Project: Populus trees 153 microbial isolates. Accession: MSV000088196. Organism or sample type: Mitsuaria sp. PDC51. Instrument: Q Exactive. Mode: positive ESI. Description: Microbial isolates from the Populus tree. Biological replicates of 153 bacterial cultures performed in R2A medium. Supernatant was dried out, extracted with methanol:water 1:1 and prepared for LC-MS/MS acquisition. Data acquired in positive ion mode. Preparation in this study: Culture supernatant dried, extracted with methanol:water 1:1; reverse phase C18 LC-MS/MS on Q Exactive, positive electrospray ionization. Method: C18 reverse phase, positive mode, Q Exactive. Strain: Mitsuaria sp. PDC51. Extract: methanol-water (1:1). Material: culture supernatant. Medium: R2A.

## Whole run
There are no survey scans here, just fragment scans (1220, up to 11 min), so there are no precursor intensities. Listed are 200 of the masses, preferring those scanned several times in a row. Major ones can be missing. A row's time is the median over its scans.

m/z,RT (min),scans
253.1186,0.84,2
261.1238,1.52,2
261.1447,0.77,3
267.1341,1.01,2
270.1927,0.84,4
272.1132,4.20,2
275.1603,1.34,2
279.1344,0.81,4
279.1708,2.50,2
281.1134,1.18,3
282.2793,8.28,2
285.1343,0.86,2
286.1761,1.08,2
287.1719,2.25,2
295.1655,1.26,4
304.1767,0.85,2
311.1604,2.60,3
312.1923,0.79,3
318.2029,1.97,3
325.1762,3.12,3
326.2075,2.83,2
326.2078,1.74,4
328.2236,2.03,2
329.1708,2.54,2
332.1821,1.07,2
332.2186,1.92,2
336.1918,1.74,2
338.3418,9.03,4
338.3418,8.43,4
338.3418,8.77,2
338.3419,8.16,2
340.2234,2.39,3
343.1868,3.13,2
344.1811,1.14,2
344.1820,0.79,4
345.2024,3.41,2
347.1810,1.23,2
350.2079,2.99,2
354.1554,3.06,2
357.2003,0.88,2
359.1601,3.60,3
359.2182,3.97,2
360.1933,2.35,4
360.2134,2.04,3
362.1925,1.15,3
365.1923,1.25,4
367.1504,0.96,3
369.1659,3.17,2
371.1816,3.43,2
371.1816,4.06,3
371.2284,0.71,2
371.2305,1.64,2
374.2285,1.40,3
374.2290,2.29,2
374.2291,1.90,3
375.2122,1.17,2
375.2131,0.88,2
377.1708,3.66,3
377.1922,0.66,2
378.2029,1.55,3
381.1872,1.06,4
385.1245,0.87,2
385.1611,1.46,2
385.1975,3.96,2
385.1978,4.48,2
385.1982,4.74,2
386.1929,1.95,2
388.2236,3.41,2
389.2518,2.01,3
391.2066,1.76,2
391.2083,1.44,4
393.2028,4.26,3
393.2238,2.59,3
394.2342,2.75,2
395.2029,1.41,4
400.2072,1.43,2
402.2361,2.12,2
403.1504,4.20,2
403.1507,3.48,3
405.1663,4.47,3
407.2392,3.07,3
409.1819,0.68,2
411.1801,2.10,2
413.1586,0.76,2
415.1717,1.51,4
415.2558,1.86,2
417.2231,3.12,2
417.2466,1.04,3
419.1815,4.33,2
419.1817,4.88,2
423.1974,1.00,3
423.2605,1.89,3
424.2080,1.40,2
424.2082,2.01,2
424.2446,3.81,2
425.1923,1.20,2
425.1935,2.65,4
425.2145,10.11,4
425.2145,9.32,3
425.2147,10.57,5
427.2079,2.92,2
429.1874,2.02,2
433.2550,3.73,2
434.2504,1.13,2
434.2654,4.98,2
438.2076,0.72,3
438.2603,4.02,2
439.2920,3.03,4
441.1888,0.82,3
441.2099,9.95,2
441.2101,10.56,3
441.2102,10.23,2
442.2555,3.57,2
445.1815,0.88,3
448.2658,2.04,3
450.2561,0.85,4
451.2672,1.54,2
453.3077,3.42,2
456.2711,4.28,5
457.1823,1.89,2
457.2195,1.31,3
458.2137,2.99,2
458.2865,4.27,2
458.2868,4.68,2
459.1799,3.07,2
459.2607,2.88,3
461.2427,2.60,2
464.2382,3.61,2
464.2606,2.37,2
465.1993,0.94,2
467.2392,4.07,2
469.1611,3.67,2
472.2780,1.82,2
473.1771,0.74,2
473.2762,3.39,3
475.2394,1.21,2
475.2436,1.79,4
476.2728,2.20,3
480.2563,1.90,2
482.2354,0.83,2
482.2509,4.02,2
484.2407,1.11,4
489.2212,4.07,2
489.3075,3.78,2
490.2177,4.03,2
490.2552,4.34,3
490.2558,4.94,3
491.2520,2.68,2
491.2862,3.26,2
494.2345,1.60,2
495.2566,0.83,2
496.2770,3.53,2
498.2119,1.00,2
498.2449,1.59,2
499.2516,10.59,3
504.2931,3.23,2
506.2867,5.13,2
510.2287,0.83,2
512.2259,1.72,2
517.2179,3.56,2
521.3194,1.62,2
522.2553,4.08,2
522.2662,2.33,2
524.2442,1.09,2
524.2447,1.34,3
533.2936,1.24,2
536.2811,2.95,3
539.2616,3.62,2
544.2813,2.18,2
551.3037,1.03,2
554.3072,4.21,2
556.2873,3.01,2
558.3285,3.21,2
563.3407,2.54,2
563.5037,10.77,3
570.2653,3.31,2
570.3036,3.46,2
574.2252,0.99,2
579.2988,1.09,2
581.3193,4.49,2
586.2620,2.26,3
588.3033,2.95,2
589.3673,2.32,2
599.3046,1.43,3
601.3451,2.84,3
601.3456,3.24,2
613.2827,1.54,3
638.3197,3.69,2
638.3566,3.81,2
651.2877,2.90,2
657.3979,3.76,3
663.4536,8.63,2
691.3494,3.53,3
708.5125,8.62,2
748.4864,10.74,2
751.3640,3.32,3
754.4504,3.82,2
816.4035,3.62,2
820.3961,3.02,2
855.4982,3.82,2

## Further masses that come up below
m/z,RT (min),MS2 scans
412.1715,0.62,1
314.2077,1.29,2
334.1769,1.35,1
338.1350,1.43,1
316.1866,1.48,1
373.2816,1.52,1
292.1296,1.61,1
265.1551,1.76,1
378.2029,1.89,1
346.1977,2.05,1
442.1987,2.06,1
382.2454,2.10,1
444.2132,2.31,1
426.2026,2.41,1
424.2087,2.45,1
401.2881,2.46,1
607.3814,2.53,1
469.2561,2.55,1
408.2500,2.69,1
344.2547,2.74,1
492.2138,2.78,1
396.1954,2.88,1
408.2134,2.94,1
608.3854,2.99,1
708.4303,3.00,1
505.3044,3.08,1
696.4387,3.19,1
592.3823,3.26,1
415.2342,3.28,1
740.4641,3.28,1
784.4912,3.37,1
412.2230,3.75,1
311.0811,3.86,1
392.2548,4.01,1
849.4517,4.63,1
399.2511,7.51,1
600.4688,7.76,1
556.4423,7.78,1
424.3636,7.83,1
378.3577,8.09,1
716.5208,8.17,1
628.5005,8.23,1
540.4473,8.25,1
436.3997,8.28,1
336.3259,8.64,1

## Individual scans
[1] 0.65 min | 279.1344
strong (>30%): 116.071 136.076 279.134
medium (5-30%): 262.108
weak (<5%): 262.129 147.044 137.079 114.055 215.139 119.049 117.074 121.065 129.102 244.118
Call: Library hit: tyrosyl-proline; C14H18N2O4; [M+H]+; NC(Cc1ccc(O)cc1)C(=O)N1CCCC1C(=O)O.

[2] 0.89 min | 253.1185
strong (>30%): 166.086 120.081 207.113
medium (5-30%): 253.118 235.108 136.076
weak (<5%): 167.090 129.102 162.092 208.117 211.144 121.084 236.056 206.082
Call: C12H16N2O4, [M+H]+: Ser-phe or an isomer (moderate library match). NC(CO)C(=O)NC(Cc1ccccc1)C(=O)O

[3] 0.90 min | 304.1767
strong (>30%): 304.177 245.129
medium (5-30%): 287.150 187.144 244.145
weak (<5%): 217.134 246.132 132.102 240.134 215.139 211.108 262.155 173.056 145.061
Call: Losses from the precursor: NH3 to 287.150. Fragments: 287.150 C15H19N4O2+, 245.129 C14H17N2O2+. [M+H]+ of C15H21N5O2; a weak lead is N=C(N)NCCCC1NC(=O)C(Cc2ccccc2)NC1=O or something close to it. Estimated probability 0.63.

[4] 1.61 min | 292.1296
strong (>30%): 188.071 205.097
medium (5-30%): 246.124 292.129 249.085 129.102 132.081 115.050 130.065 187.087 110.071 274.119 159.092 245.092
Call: Losses from the precursor: CH2O2 to 246.124. [M+H]+ of C14H17N3O4; a weak lead is NC(CO)C(=O)NC(Cc1c[nH]c2ccccc12)C(=O)O or something close to it. Estimated probability 0.70. Class: Carboxylic acids and derivatives.

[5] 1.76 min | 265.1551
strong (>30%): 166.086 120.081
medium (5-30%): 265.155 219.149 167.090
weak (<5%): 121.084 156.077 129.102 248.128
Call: [M+H]+ of C14H20N2O3; a weak lead is 2-(5-aminopentanoylamino)-3-phenylpropanoic acid, NCCCCC(=O)NC(Cc1ccccc1)C(=O)O or something close to it. Estimated probability 0.51.
Structure candidates for C14H20N2O3 [M+H]+, most likely first:
2-(5-aminopentanoylamino)-3-phenylpropanoic acid, NCCCCC(=O)NC(Cc1ccccc1)C(=O)O (0.13)
2-(4-aminopentanoylamino)-3-phenylpropanoic acid, CC(N)CCC(=O)NC(Cc1ccccc1)C(=O)O (0.11)
2-[(4-amino-2-methylbutanoyl)amino]-3-phenylpropanoic acid, CC(CCN)C(=O)NC(Cc1ccccc1)C(=O)O (0.04)
none of these (0.72)

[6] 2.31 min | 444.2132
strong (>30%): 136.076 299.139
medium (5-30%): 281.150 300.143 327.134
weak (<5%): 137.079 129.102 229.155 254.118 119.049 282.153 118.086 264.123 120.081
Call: Assigned ions: 327.134 C18H19N2O4+, 299.139 C17H19N2O3+, 281.150 C14H21N2O4+. [M+H]+ of C23H29N3O6; a weak lead is Tyr-Tyr-Val, CC(C)C(NC(=O)C(Cc1ccc(O)cc1)NC(=O)C(N)Cc1ccc(O)cc1)C(=O)O or something close to it. Estimated probability 0.57.

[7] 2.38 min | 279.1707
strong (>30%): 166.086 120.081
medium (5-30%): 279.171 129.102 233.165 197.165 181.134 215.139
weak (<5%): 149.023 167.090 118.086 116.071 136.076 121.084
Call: Assigned product ions: 233.165 C14H21N2O+, 215.139 C10H19N2O3+, 197.165 C11H21N2O+, 181.134 C10H17N2O+, 166.086 C9H12NO2+, 149.023 C8H5O3+. [M+H]+ of C15H22N2O3; a weak lead is H-Leu-Phe-OH, CC(C)CC(N)C(=O)NC(Cc1ccccc1)C(=O)O or something close to it. Estimated probability 0.58. Class: Carboxylic acids and derivatives.

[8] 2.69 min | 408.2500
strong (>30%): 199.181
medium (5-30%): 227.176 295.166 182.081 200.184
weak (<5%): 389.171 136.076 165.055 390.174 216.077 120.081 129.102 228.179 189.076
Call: [M+H]+ of C21H33N3O5; a weak lead is Ile-Leu-Tyr, CCC(C)C(N)C(=O)NC(CC(C)C)C(=O)NC(Cc1ccc(O)cc1)C(=O)O or something close to it. Estimated probability 0.52. Class: Polypeptides.

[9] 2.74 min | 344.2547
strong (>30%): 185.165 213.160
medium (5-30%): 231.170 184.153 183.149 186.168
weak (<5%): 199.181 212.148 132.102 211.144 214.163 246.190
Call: [M+H]+ of C17H33N3O4; a weak lead is Ile-Val-Leu, CCC(C)C(N)C(=O)NC(C(=O)NC(CC(C)C)C(=O)O)C(C)C or something close to it. Estimated probability 0.50. Class: Polypeptides.

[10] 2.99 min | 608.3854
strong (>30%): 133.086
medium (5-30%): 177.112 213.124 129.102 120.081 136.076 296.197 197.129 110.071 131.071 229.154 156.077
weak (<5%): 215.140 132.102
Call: Fragment formulas: 177.112 C8H17O4+, 133.086 C6H13O3+, 131.071 C6H11O3+. [M+NH4]+ of C26H54O14: HO-PEG13-OH, OCCOCCOCCOCCOCCOCCOCCOCCOCCOCCOCCOCCOCCO. Estimated probability 0.95.
Structure candidates for C26H54O14 [M+NH4]+, most likely first:
HO-PEG13-OH, OCCOCCOCCOCCOCCOCCOCCOCCOCCOCCOCCOCCOCCO (0.95)
none of these (0.05)

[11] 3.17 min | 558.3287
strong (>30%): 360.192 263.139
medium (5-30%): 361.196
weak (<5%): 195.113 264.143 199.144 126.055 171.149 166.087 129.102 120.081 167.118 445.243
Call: [M+H]+ of C29H43N5O6; probably CC(C)C(N)C(=O)NC(C(=O)N1CCCC1C(=O)N1CCCC1C(=O)NC(Cc1ccccc1)C(=O)O)C(C)C or a near isomer. Estimated probability 0.78.

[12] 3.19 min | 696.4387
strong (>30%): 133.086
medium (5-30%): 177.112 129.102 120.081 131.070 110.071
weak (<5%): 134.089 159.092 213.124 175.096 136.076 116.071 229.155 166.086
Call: Tentatively HO-PEG15-OH, OCCOCCOCCOCCOCCOCCOCCOCCOCCOCCOCCOCCOCCOCCOCCO (C30H62O16, [M+NH4]+). Estimated probability 0.55.
Structure candidates for C30H62O16 [M+NH4]+, most likely first:
HO-PEG15-OH, OCCOCCOCCOCCOCCOCCOCCOCCOCCOCCOCCOCCOCCOCCOCCO (0.55)
none of these (0.45)

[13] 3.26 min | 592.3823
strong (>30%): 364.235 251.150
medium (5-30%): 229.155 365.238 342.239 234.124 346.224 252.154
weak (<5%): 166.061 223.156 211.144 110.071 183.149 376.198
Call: [M+H]+ of C29H49N7O6; a weak lead is CCC(C)C(NC(=O)C1CCCN1C(=O)C(Cc1cnc[nH]1)NC(=O)C(CC(C)C)NC(=O)C(N)CC(C)C)C(=O)O or something close to it. Estimated probability 0.52. Class: Polypeptides.

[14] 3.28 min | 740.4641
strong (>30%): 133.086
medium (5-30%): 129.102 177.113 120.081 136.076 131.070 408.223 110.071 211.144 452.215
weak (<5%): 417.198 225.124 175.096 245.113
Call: [M+NH4]+ of C32H66O17; probably HO-PEG16-OH, OCCOCCOCCOCCOCCOCCOCCOCCOCCOCCOCCOCCOCCOCCOCCOCCO or a near isomer. Estimated probability 0.79. Class: Organooxygen compounds.
Structure candidates for C32H66O17 [M+NH4]+, most likely first:
HO-PEG16-OH, OCCOCCOCCOCCOCCOCCOCCOCCOCCOCCOCCOCCOCCOCCOCCOCCO (0.27)
none of these (0.73)

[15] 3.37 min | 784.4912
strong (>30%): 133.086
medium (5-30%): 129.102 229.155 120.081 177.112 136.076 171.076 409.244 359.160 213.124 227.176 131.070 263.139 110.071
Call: Tentatively HO-PEG17-OH, OCCOCCOCCOCCOCCOCCOCCOCCOCCOCCOCCOCCOCCOCCOCCOCCOCCO (C34H70O18, [M+NH4]+). Estimated probability 0.53. Class: Organooxygen compounds. This scan alone may not settle the call.
Structure candidates for C34H70O18 [M+NH4]+, most likely first:
HO-PEG17-OH, OCCOCCOCCOCCOCCOCCOCCOCCOCCOCCOCCOCCOCCOCCOCCOCCOCCO (0.53)
none of these (0.47)

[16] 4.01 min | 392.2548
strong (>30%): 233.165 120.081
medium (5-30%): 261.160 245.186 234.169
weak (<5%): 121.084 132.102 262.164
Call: [M+H]+ of C21H33N3O4; a weak lead is Phe-Leu-Leu, CC(C)CC(NC(=O)C(CC(C)C)NC(=O)C(N)Cc1ccccc1)C(=O)O or something close to it. Estimated probability 0.53. Class: Polypeptides.
Structure candidates for C21H33N3O4 [M+H]+, most likely first:
Phe-Leu-Leu, CC(C)CC(NC(=O)C(CC(C)C)NC(=O)C(N)Cc1ccccc1)C(=O)O (0.34)
Phe-Leu-Ile, CCC(C)C(NC(=O)C(CC(C)C)NC(=O)C(N)Cc1ccccc1)C(=O)O (0.14)
Phe-Ile-Leu, CCC(C)C(NC(=O)C(N)Cc1ccccc1)C(=O)NC(CC(C)C)C(=O)O (0.08)
Phe-Ile-Ile, CCC(C)C(NC(=O)C(NC(=O)C(N)Cc1ccccc1)C(C)CC)C(=O)O (0.05)
none of these (0.39)

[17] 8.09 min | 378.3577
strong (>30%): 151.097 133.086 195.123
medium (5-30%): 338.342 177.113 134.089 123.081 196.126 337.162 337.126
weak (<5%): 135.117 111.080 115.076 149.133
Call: Fragment formulas: 151.097 C6H15O4+, 149.133 C11H17+, 135.117 C10H15+, 123.081 C8H11O+, 115.076 C6H11O2+, 111.080 C7H11O+. [M+NH4]+ of C21H44O4; a weak lead is 2-[2-(2-pentadecoxyethoxy)ethoxy]ethanol, CCCCCCCCCCCCCCCOCCOCCOCCO or something close to it. Estimated probability 0.54.

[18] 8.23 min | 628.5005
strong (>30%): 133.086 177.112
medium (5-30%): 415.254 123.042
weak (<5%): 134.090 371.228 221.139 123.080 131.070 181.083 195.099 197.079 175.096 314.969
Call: [M+NH4]+ of C32H66O10; a weak lead is CCCCCCCCCCCCCCOCCOCCOCCOCCOCCOCCOCCOCCOCCO or something close to it. Estimated probability 0.51. Class: Organooxygen compounds.

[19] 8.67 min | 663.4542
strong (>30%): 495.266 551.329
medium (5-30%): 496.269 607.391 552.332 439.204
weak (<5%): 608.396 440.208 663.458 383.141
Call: Losses from the precursor: C4H8 to 607.391. Likely Tris(2,4-di-tert-butylphenyl)phosphate, CC(C)(C)c1ccc(OP(=O)(Oc2ccc(C(C)(C)C)cc2C(C)(C)C)Oc2ccc(C(C)(C)C)cc2C(C)(C)C)c(C(C)(C)C)c1 (C42H63O4P, [M+H]+). Estimated probability 0.84. Class: Organic phosphoric acids and derivatives.
Structure candidates for C42H63O4P [M+H]+, most likely first:
Tris(2,4-di-tert-butylphenyl)phosphate, CC(C)(C)c1ccc(OP(=O)(Oc2ccc(C(C)(C)C)cc2C(C)(C)C)Oc2ccc(C(C)(C)C)cc2C(C)(C)C)c(C(C)(C)C)c1 (0.84)
none of these (0.16)

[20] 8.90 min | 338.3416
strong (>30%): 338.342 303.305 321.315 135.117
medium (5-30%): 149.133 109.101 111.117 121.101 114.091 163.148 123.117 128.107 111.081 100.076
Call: Peaks explained: 321.315 C22H41O+, 303.305 C22H39+, 149.133 C11H17+, 135.117 C10H15+. [M+H]+ of FA 22:1 amide, C22H43NO; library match, given at the level the spectrum supports.

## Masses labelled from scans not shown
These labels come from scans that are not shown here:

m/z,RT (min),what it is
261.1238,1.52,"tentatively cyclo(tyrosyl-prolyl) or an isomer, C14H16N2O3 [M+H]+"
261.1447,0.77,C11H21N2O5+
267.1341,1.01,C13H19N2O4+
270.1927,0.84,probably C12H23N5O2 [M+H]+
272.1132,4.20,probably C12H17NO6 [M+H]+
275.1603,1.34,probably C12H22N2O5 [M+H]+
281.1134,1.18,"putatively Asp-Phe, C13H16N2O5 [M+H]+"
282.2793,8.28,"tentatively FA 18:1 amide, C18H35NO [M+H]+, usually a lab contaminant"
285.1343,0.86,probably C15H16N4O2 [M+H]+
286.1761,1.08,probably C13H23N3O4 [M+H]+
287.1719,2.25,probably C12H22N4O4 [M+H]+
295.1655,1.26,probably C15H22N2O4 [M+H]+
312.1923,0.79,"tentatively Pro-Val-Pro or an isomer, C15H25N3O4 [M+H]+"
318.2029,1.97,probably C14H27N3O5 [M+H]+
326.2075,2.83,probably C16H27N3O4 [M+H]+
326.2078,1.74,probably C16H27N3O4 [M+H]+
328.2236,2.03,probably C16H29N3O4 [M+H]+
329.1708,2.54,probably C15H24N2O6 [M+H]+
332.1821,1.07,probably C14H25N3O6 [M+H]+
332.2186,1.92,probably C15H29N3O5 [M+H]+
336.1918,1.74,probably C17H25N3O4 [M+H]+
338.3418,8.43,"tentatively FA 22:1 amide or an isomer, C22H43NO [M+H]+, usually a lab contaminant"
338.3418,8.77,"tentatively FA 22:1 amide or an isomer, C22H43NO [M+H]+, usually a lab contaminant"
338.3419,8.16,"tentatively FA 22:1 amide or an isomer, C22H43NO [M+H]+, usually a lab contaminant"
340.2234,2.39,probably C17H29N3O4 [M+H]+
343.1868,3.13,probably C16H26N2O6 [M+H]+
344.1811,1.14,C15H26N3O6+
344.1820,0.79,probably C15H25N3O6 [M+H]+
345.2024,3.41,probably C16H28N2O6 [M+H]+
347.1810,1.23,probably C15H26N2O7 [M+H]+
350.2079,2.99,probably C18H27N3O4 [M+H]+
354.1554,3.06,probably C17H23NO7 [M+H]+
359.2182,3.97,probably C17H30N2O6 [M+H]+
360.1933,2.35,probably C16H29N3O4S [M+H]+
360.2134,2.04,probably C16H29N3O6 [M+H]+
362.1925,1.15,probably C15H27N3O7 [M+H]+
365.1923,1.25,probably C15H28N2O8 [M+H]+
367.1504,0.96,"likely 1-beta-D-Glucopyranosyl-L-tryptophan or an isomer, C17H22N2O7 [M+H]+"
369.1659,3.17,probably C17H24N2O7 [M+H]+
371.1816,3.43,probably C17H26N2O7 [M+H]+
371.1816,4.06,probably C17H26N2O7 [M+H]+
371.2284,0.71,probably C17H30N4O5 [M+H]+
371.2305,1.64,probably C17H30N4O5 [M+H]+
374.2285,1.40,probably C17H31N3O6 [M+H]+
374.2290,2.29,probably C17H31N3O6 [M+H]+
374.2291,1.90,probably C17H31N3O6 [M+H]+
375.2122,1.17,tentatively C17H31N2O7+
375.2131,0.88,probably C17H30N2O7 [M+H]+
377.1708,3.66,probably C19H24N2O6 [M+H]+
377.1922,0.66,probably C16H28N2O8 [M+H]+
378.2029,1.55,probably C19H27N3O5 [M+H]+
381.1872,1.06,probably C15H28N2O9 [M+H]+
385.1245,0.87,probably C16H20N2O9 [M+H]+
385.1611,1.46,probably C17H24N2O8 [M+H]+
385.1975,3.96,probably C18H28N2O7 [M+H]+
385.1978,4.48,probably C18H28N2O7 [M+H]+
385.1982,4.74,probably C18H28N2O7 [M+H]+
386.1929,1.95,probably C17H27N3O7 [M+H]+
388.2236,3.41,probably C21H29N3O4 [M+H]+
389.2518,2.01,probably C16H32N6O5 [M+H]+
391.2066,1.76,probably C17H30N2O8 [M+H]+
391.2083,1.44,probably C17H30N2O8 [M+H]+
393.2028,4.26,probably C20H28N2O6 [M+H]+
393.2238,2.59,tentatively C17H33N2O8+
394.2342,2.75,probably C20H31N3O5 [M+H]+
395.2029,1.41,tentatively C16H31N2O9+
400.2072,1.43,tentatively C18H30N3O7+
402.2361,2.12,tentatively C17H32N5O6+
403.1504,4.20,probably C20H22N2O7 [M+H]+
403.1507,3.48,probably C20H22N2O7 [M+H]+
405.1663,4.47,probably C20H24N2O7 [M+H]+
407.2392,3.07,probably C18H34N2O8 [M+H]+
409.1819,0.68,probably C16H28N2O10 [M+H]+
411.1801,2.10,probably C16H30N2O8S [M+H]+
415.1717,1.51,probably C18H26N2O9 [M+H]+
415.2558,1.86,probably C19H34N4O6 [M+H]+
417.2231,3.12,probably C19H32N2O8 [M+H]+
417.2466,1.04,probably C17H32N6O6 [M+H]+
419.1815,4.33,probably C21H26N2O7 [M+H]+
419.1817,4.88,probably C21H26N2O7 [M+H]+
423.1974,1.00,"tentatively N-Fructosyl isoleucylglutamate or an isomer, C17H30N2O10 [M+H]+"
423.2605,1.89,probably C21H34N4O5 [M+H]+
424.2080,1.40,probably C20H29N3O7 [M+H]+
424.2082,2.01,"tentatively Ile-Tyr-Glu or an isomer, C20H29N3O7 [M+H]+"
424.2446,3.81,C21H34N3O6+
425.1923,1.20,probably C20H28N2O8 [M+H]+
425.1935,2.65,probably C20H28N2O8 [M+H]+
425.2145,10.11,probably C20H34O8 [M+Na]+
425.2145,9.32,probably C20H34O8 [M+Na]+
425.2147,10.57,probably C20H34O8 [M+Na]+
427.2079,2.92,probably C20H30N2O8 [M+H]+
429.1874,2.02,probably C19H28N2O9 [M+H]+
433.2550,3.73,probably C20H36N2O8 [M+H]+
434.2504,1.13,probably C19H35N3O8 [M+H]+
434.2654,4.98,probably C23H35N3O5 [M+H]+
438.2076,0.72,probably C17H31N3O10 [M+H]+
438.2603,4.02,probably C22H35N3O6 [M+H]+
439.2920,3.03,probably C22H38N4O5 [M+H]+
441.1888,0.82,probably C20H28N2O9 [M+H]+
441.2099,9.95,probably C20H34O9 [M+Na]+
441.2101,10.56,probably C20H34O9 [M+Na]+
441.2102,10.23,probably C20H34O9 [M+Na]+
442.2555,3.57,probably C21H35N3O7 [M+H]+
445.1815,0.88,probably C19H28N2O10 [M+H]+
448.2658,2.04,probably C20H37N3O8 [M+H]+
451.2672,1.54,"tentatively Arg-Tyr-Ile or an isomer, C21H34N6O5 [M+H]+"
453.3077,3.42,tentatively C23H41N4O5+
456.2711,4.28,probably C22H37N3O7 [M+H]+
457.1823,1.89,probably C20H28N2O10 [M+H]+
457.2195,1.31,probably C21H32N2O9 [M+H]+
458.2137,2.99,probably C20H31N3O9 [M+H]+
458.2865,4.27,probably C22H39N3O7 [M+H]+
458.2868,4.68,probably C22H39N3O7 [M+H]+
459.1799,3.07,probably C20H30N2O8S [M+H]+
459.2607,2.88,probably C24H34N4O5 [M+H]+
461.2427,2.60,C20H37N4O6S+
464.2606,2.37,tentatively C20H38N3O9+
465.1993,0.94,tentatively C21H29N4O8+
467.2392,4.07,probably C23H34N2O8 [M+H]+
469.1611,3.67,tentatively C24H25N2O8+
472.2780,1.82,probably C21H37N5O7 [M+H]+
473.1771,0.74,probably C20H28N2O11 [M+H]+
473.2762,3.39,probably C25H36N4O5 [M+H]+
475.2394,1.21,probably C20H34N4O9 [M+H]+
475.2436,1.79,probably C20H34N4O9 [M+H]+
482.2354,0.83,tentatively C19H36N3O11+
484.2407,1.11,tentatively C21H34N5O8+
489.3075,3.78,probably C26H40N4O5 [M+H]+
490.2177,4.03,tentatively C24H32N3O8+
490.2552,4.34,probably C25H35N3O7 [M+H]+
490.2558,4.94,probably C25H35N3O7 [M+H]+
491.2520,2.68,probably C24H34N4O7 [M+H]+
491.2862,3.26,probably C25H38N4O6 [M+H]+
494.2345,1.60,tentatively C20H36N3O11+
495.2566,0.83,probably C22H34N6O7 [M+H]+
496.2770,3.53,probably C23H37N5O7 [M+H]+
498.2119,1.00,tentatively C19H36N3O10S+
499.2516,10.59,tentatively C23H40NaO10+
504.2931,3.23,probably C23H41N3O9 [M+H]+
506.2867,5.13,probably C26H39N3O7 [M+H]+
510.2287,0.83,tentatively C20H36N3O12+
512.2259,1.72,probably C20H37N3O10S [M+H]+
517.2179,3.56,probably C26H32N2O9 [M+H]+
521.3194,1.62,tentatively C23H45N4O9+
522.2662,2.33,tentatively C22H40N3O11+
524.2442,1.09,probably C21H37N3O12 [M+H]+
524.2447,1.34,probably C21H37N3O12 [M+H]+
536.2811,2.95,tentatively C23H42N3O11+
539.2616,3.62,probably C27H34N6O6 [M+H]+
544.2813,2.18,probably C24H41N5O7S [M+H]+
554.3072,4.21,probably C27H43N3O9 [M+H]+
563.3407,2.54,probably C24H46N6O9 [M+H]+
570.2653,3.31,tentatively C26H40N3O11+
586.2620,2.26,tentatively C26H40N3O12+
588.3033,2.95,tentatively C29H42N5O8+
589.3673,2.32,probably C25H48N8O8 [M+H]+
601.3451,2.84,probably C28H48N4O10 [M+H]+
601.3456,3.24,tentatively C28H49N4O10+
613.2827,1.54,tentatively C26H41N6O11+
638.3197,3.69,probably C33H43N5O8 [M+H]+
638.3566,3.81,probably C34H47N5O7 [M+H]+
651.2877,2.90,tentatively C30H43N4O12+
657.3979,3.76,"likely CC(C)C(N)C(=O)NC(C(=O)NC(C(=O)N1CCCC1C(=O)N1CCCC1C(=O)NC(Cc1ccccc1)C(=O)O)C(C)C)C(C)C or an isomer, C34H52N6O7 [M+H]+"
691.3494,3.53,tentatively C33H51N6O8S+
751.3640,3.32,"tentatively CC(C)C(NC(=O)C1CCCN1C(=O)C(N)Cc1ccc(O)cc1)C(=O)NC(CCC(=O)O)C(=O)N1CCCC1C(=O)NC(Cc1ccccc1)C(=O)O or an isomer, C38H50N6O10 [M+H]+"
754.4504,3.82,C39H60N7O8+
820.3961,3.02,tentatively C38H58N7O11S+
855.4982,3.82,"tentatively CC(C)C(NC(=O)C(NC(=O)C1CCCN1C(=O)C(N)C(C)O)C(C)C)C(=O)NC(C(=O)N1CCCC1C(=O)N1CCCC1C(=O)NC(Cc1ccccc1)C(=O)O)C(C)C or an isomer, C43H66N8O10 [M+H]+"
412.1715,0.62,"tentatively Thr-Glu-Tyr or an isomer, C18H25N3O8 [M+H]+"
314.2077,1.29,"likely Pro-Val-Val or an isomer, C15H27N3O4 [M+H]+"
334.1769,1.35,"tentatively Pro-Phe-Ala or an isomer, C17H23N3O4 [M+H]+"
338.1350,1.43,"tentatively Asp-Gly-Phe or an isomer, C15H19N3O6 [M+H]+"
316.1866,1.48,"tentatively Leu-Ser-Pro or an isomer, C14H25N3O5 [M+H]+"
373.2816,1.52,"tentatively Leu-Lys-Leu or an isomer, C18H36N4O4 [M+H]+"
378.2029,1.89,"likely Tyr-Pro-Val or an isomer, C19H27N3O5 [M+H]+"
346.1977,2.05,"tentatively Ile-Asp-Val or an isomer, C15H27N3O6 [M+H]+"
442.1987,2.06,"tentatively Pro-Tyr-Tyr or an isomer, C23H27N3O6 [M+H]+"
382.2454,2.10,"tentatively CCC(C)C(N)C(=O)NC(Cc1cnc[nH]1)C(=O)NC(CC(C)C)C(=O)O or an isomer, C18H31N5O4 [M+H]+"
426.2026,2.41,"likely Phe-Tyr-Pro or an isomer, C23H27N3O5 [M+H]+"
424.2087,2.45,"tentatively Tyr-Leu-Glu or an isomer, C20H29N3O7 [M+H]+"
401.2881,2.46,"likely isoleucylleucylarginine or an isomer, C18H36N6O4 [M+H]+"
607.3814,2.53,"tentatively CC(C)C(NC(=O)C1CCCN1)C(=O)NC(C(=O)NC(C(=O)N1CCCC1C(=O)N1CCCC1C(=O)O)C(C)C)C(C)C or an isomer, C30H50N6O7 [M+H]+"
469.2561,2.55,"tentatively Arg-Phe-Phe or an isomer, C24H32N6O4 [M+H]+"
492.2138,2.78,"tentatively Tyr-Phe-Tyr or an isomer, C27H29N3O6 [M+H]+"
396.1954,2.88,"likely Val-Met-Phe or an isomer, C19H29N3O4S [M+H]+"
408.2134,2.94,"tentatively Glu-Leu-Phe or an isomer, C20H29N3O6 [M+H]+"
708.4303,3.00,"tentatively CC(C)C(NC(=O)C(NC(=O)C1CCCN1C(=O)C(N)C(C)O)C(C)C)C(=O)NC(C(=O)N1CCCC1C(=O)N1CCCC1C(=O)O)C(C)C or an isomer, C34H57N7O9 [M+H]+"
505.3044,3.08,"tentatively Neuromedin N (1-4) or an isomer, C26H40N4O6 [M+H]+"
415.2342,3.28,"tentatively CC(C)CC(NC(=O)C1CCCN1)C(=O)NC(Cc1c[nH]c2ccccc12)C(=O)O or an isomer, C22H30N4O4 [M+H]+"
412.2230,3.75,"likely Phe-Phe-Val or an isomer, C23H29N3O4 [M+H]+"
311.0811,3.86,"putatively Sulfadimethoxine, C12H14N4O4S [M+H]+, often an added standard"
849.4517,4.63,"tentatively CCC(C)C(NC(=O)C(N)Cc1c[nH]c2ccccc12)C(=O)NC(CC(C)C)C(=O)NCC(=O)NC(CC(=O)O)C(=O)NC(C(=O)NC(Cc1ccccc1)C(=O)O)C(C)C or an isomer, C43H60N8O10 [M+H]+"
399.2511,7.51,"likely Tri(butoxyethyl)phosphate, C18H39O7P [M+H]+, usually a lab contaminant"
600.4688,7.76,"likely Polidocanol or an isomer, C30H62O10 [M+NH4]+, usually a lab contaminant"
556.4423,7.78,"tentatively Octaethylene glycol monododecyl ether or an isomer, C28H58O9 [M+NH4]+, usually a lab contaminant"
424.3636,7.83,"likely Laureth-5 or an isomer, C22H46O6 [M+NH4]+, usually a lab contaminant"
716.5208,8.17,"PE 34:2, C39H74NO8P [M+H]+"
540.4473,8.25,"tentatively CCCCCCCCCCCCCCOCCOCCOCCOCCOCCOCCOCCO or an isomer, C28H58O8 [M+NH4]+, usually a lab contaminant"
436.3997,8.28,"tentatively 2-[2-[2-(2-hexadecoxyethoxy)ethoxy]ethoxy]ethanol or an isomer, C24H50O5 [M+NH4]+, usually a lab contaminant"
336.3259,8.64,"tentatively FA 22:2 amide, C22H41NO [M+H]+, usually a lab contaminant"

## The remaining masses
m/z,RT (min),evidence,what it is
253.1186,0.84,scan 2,"tentatively Ser-phe or an isomer, C12H16N2O4 [M+H]+"
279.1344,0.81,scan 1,"putatively tyrosyl-proline, C14H18N2O4 [M+H]+"
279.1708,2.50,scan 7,"tentatively H-Leu-Phe-OH or an isomer, C15H22N2O3 [M+H]+"
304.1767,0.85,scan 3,"tentatively N=C(N)NCCCC1NC(=O)C(Cc2ccccc2)NC1=O or an isomer, C15H21N5O2 [M+H]+"
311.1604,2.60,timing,probably [M+H-H2O]+ of the molecule that gives 329.1708 (C15H24N2O6)
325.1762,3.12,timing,probably [M+H-H2O]+ of the molecule that gives 343.1868 (C16H26N2O6)
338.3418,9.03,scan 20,"putatively FA 22:1 amide, C22H43NO [M+H]+, usually a lab contaminant"
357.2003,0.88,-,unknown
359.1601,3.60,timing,probably [M+H-H2O]+ of the molecule that gives 377.1708 (C19H24N2O6)
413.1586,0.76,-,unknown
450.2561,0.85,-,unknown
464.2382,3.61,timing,probably [M+Na]+ of the molecule that gives 442.2555 (C21H35N3O7)
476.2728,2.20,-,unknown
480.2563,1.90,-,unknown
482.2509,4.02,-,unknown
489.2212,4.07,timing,probably [M+Na]+ of the molecule that gives 467.2392 (C23H34N2O8)
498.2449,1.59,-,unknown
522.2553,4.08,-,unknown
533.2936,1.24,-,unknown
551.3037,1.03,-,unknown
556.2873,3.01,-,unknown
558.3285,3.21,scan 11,"likely CC(C)C(N)C(=O)NC(C(=O)N1CCCC1C(=O)N1CCCC1C(=O)NC(Cc1ccccc1)C(=O)O)C(C)C or an isomer, C29H43N5O6 [M+H]+"
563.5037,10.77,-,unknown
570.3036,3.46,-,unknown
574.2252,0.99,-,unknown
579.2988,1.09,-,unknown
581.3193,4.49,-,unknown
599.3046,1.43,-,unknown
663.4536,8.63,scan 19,"likely Tris(2,4-di-tert-butylphenyl)phosphate, C42H63O4P [M+H]+, usually a lab contaminant"
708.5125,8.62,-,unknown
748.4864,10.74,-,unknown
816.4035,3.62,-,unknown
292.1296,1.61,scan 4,"tentatively NC(CO)C(=O)NC(Cc1c[nH]c2ccccc12)C(=O)O or an isomer, C14H17N3O4 [M+H]+"
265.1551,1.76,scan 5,"tentatively 2-(5-aminopentanoylamino)-3-phenylpropanoic acid or an isomer, C14H20N2O3 [M+H]+"
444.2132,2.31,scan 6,"tentatively Tyr-Tyr-Val or an isomer, C23H29N3O6 [M+H]+"
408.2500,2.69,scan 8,"tentatively Ile-Leu-Tyr or an isomer, C21H33N3O5 [M+H]+"
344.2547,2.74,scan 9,"tentatively Ile-Val-Leu or an isomer, C17H33N3O4 [M+H]+"
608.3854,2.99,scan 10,"HO-PEG13-OH, C26H54O14 [M+NH4]+, usually a lab contaminant"
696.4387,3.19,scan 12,"tentatively HO-PEG15-OH, C30H62O16 [M+NH4]+, usually a lab contaminant"
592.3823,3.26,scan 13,"tentatively CCC(C)C(NC(=O)C1CCCN1C(=O)C(Cc1cnc[nH]1)NC(=O)C(CC(C)C)NC(=O)C(N)CC(C)C)C(=O)O or an isomer, C29H49N7O6 [M+H]+"
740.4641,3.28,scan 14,"likely HO-PEG16-OH or an isomer, C32H66O17 [M+NH4]+, usually a lab contaminant"
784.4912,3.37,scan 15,"tentatively HO-PEG17-OH, C34H70O18 [M+NH4]+, usually a lab contaminant"
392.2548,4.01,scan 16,"tentatively Phe-Leu-Leu or an isomer, C21H33N3O4 [M+H]+"
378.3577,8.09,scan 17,"tentatively 2-[2-(2-pentadecoxyethoxy)ethoxy]ethanol or an isomer, C21H44O4 [M+NH4]+, usually a lab contaminant"
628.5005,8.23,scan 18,"tentatively CCCCCCCCCCCCCCOCCOCCOCCOCCOCCOCCOCCOCCOCCO or an isomer, C32H66O10 [M+NH4]+, usually a lab contaminant"

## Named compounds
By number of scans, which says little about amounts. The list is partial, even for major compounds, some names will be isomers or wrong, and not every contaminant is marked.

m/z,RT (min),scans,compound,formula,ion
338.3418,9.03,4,"putatively FA 22:1 amide, usually a lab contaminant",C22H43NO,[M+H]+
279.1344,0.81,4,putatively tyrosyl-proline,C14H18N2O4,[M+H]+
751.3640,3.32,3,tentatively CC(C)C(NC(=O)C1CCCN1C(=O)C(N)Cc1ccc(O)cc1)C(=O)NC(CCC(=O)O)C(=O)N1CCCC1C(=O)NC(Cc1ccccc1)C(=O)O or an isomer,C38H50N6O10,[M+H]+
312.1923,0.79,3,tentatively Pro-Val-Pro or an isomer,C15H25N3O4,[M+H]+
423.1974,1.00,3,tentatively N-Fructosyl isoleucylglutamate or an isomer,C17H30N2O10,[M+H]+
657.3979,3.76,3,likely CC(C)C(N)C(=O)NC(C(=O)NC(C(=O)N1CCCC1C(=O)N1CCCC1C(=O)NC(Cc1ccccc1)C(=O)O)C(C)C)C(C)C or an isomer,C34H52N6O7,[M+H]+
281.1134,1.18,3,putatively Asp-Phe,C13H16N2O5,[M+H]+
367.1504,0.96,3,likely 1-beta-D-Glucopyranosyl-L-tryptophan or an isomer,C17H22N2O7,[M+H]+
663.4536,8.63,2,"likely Tris(2,4-di-tert-butylphenyl)phosphate, usually a lab contaminant",C42H63O4P,[M+H]+
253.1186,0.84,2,tentatively Ser-phe or an isomer,C12H16N2O4,[M+H]+
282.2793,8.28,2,"tentatively FA 18:1 amide, usually a lab contaminant",C18H35NO,[M+H]+
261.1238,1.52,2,tentatively cyclo(tyrosyl-prolyl) or an isomer,C14H16N2O3,[M+H]+
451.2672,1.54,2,tentatively Arg-Tyr-Ile or an isomer,C21H34N6O5,[M+H]+
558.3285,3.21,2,likely CC(C)C(N)C(=O)NC(C(=O)N1CCCC1C(=O)N1CCCC1C(=O)NC(Cc1ccccc1)C(=O)O)C(C)C or an isomer,C29H43N5O6,[M+H]+
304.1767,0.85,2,tentatively N=C(N)NCCCC1NC(=O)C(Cc2ccccc2)NC1=O or an isomer,C15H21N5O2,[M+H]+
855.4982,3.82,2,tentatively CC(C)C(NC(=O)C(NC(=O)C1CCCN1C(=O)C(N)C(C)O)C(C)C)C(=O)NC(C(=O)N1CCCC1C(=O)N1CCCC1C(=O)NC(Cc1ccccc1)C(=O)O)C(C)C or an isomer,C43H66N8O10,[M+H]+
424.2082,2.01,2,tentatively Ile-Tyr-Glu or an isomer,C20H29N3O7,[M+H]+
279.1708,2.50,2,tentatively H-Leu-Phe-OH or an isomer,C15H22N2O3,[M+H]+
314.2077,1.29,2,likely Pro-Val-Val or an isomer,C15H27N3O4,[M+H]+
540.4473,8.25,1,"tentatively CCCCCCCCCCCCCCOCCOCCOCCOCCOCCOCCOCCO or an isomer, usually a lab contaminant",C28H58O8,[M+NH4]+
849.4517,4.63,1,tentatively CCC(C)C(NC(=O)C(N)Cc1c[nH]c2ccccc12)C(=O)NC(CC(C)C)C(=O)NCC(=O)NC(CC(=O)O)C(=O)NC(C(=O)NC(Cc1ccccc1)C(=O)O)C(C)C or an isomer,C43H60N8O10,[M+H]+
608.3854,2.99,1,"HO-PEG13-OH, usually a lab contaminant",C26H54O14,[M+NH4]+
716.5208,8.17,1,PE 34:2,C39H74NO8P,[M+H]+
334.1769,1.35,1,tentatively Pro-Phe-Ala or an isomer,C17H23N3O4,[M+H]+
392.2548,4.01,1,tentatively Phe-Leu-Leu or an isomer,C21H33N3O4,[M+H]+
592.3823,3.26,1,tentatively CCC(C)C(NC(=O)C1CCCN1C(=O)C(Cc1cnc[nH]1)NC(=O)C(CC(C)C)NC(=O)C(N)CC(C)C)C(=O)O or an isomer,C29H49N7O6,[M+H]+
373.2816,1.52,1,tentatively Leu-Lys-Leu or an isomer,C18H36N4O4,[M+H]+
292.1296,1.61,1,tentatively NC(CO)C(=O)NC(Cc1c[nH]c2ccccc12)C(=O)O or an isomer,C14H17N3O4,[M+H]+
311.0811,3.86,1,"putatively Sulfadimethoxine, often an added standard",C12H14N4O4S,[M+H]+
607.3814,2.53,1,tentatively CC(C)C(NC(=O)C1CCCN1)C(=O)NC(C(=O)NC(C(=O)N1CCCC1C(=O)N1CCCC1C(=O)O)C(C)C)C(C)C or an isomer,C30H50N6O7,[M+H]+
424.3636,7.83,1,"likely Laureth-5 or an isomer, usually a lab contaminant",C22H46O6,[M+NH4]+
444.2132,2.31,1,tentatively Tyr-Tyr-Val or an isomer,C23H29N3O6,[M+H]+
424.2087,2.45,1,tentatively Tyr-Leu-Glu or an isomer,C20H29N3O7,[M+H]+
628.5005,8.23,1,"tentatively CCCCCCCCCCCCCCOCCOCCOCCOCCOCCOCCOCCOCCOCCO or an isomer, usually a lab contaminant",C32H66O10,[M+NH4]+
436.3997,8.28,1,"tentatively 2-[2-[2-(2-hexadecoxyethoxy)ethoxy]ethoxy]ethanol or an isomer, usually a lab contaminant",C24H50O5,[M+NH4]+
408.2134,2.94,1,tentatively Glu-Leu-Phe or an isomer,C20H29N3O6,[M+H]+
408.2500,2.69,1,tentatively Ile-Leu-Tyr or an isomer,C21H33N3O5,[M+H]+
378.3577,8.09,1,"tentatively 2-[2-(2-pentadecoxyethoxy)ethoxy]ethanol or an isomer, usually a lab contaminant",C21H44O4,[M+NH4]+
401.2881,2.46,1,likely isoleucylleucylarginine or an isomer,C18H36N6O4,[M+H]+
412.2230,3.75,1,likely Phe-Phe-Val or an isomer,C23H29N3O4,[M+H]+
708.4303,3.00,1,tentatively CC(C)C(NC(=O)C(NC(=O)C1CCCN1C(=O)C(N)C(C)O)C(C)C)C(=O)NC(C(=O)N1CCCC1C(=O)N1CCCC1C(=O)O)C(C)C or an isomer,C34H57N7O9,[M+H]+
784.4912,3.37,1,"tentatively HO-PEG17-OH, usually a lab contaminant",C34H70O18,[M+NH4]+
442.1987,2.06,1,tentatively Pro-Tyr-Tyr or an isomer,C23H27N3O6,[M+H]+
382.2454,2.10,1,tentatively CCC(C)C(N)C(=O)NC(Cc1cnc[nH]1)C(=O)NC(CC(C)C)C(=O)O or an isomer,C18H31N5O4,[M+H]+
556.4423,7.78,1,"tentatively Octaethylene glycol monododecyl ether or an isomer, usually a lab contaminant",C28H58O9,[M+NH4]+
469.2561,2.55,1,tentatively Arg-Phe-Phe or an isomer,C24H32N6O4,[M+H]+
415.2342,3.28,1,tentatively CC(C)CC(NC(=O)C1CCCN1)C(=O)NC(Cc1c[nH]c2ccccc12)C(=O)O or an isomer,C22H30N4O4,[M+H]+
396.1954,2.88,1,likely Val-Met-Phe or an isomer,C19H29N3O4S,[M+H]+
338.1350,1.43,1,tentatively Asp-Gly-Phe or an isomer,C15H19N3O6,[M+H]+
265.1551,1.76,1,tentatively 2-(5-aminopentanoylamino)-3-phenylpropanoic acid or an isomer,C14H20N2O3,[M+H]+
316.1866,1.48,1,tentatively Leu-Ser-Pro or an isomer,C14H25N3O5,[M+H]+
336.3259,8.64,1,"tentatively FA 22:2 amide, usually a lab contaminant",C22H41NO,[M+H]+
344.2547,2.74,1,tentatively Ile-Val-Leu or an isomer,C17H33N3O4,[M+H]+
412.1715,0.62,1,tentatively Thr-Glu-Tyr or an isomer,C18H25N3O8,[M+H]+
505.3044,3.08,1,tentatively Neuromedin N (1-4) or an isomer,C26H40N4O6,[M+H]+
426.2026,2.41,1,likely Phe-Tyr-Pro or an isomer,C23H27N3O5,[M+H]+
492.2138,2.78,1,tentatively Tyr-Phe-Tyr or an isomer,C27H29N3O6,[M+H]+
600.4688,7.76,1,"likely Polidocanol or an isomer, usually a lab contaminant",C30H62O10,[M+NH4]+
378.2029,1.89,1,likely Tyr-Pro-Val or an isomer,C19H27N3O5,[M+H]+
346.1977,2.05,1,tentatively Ile-Asp-Val or an isomer,C15H27N3O6,[M+H]+
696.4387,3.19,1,"tentatively HO-PEG15-OH, usually a lab contaminant",C30H62O16,[M+NH4]+
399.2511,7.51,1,"likely Tri(butoxyethyl)phosphate, usually a lab contaminant",C18H39O7P,[M+H]+
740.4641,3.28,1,"likely HO-PEG16-OH or an isomer, usually a lab contaminant",C32H66O17,[M+NH4]+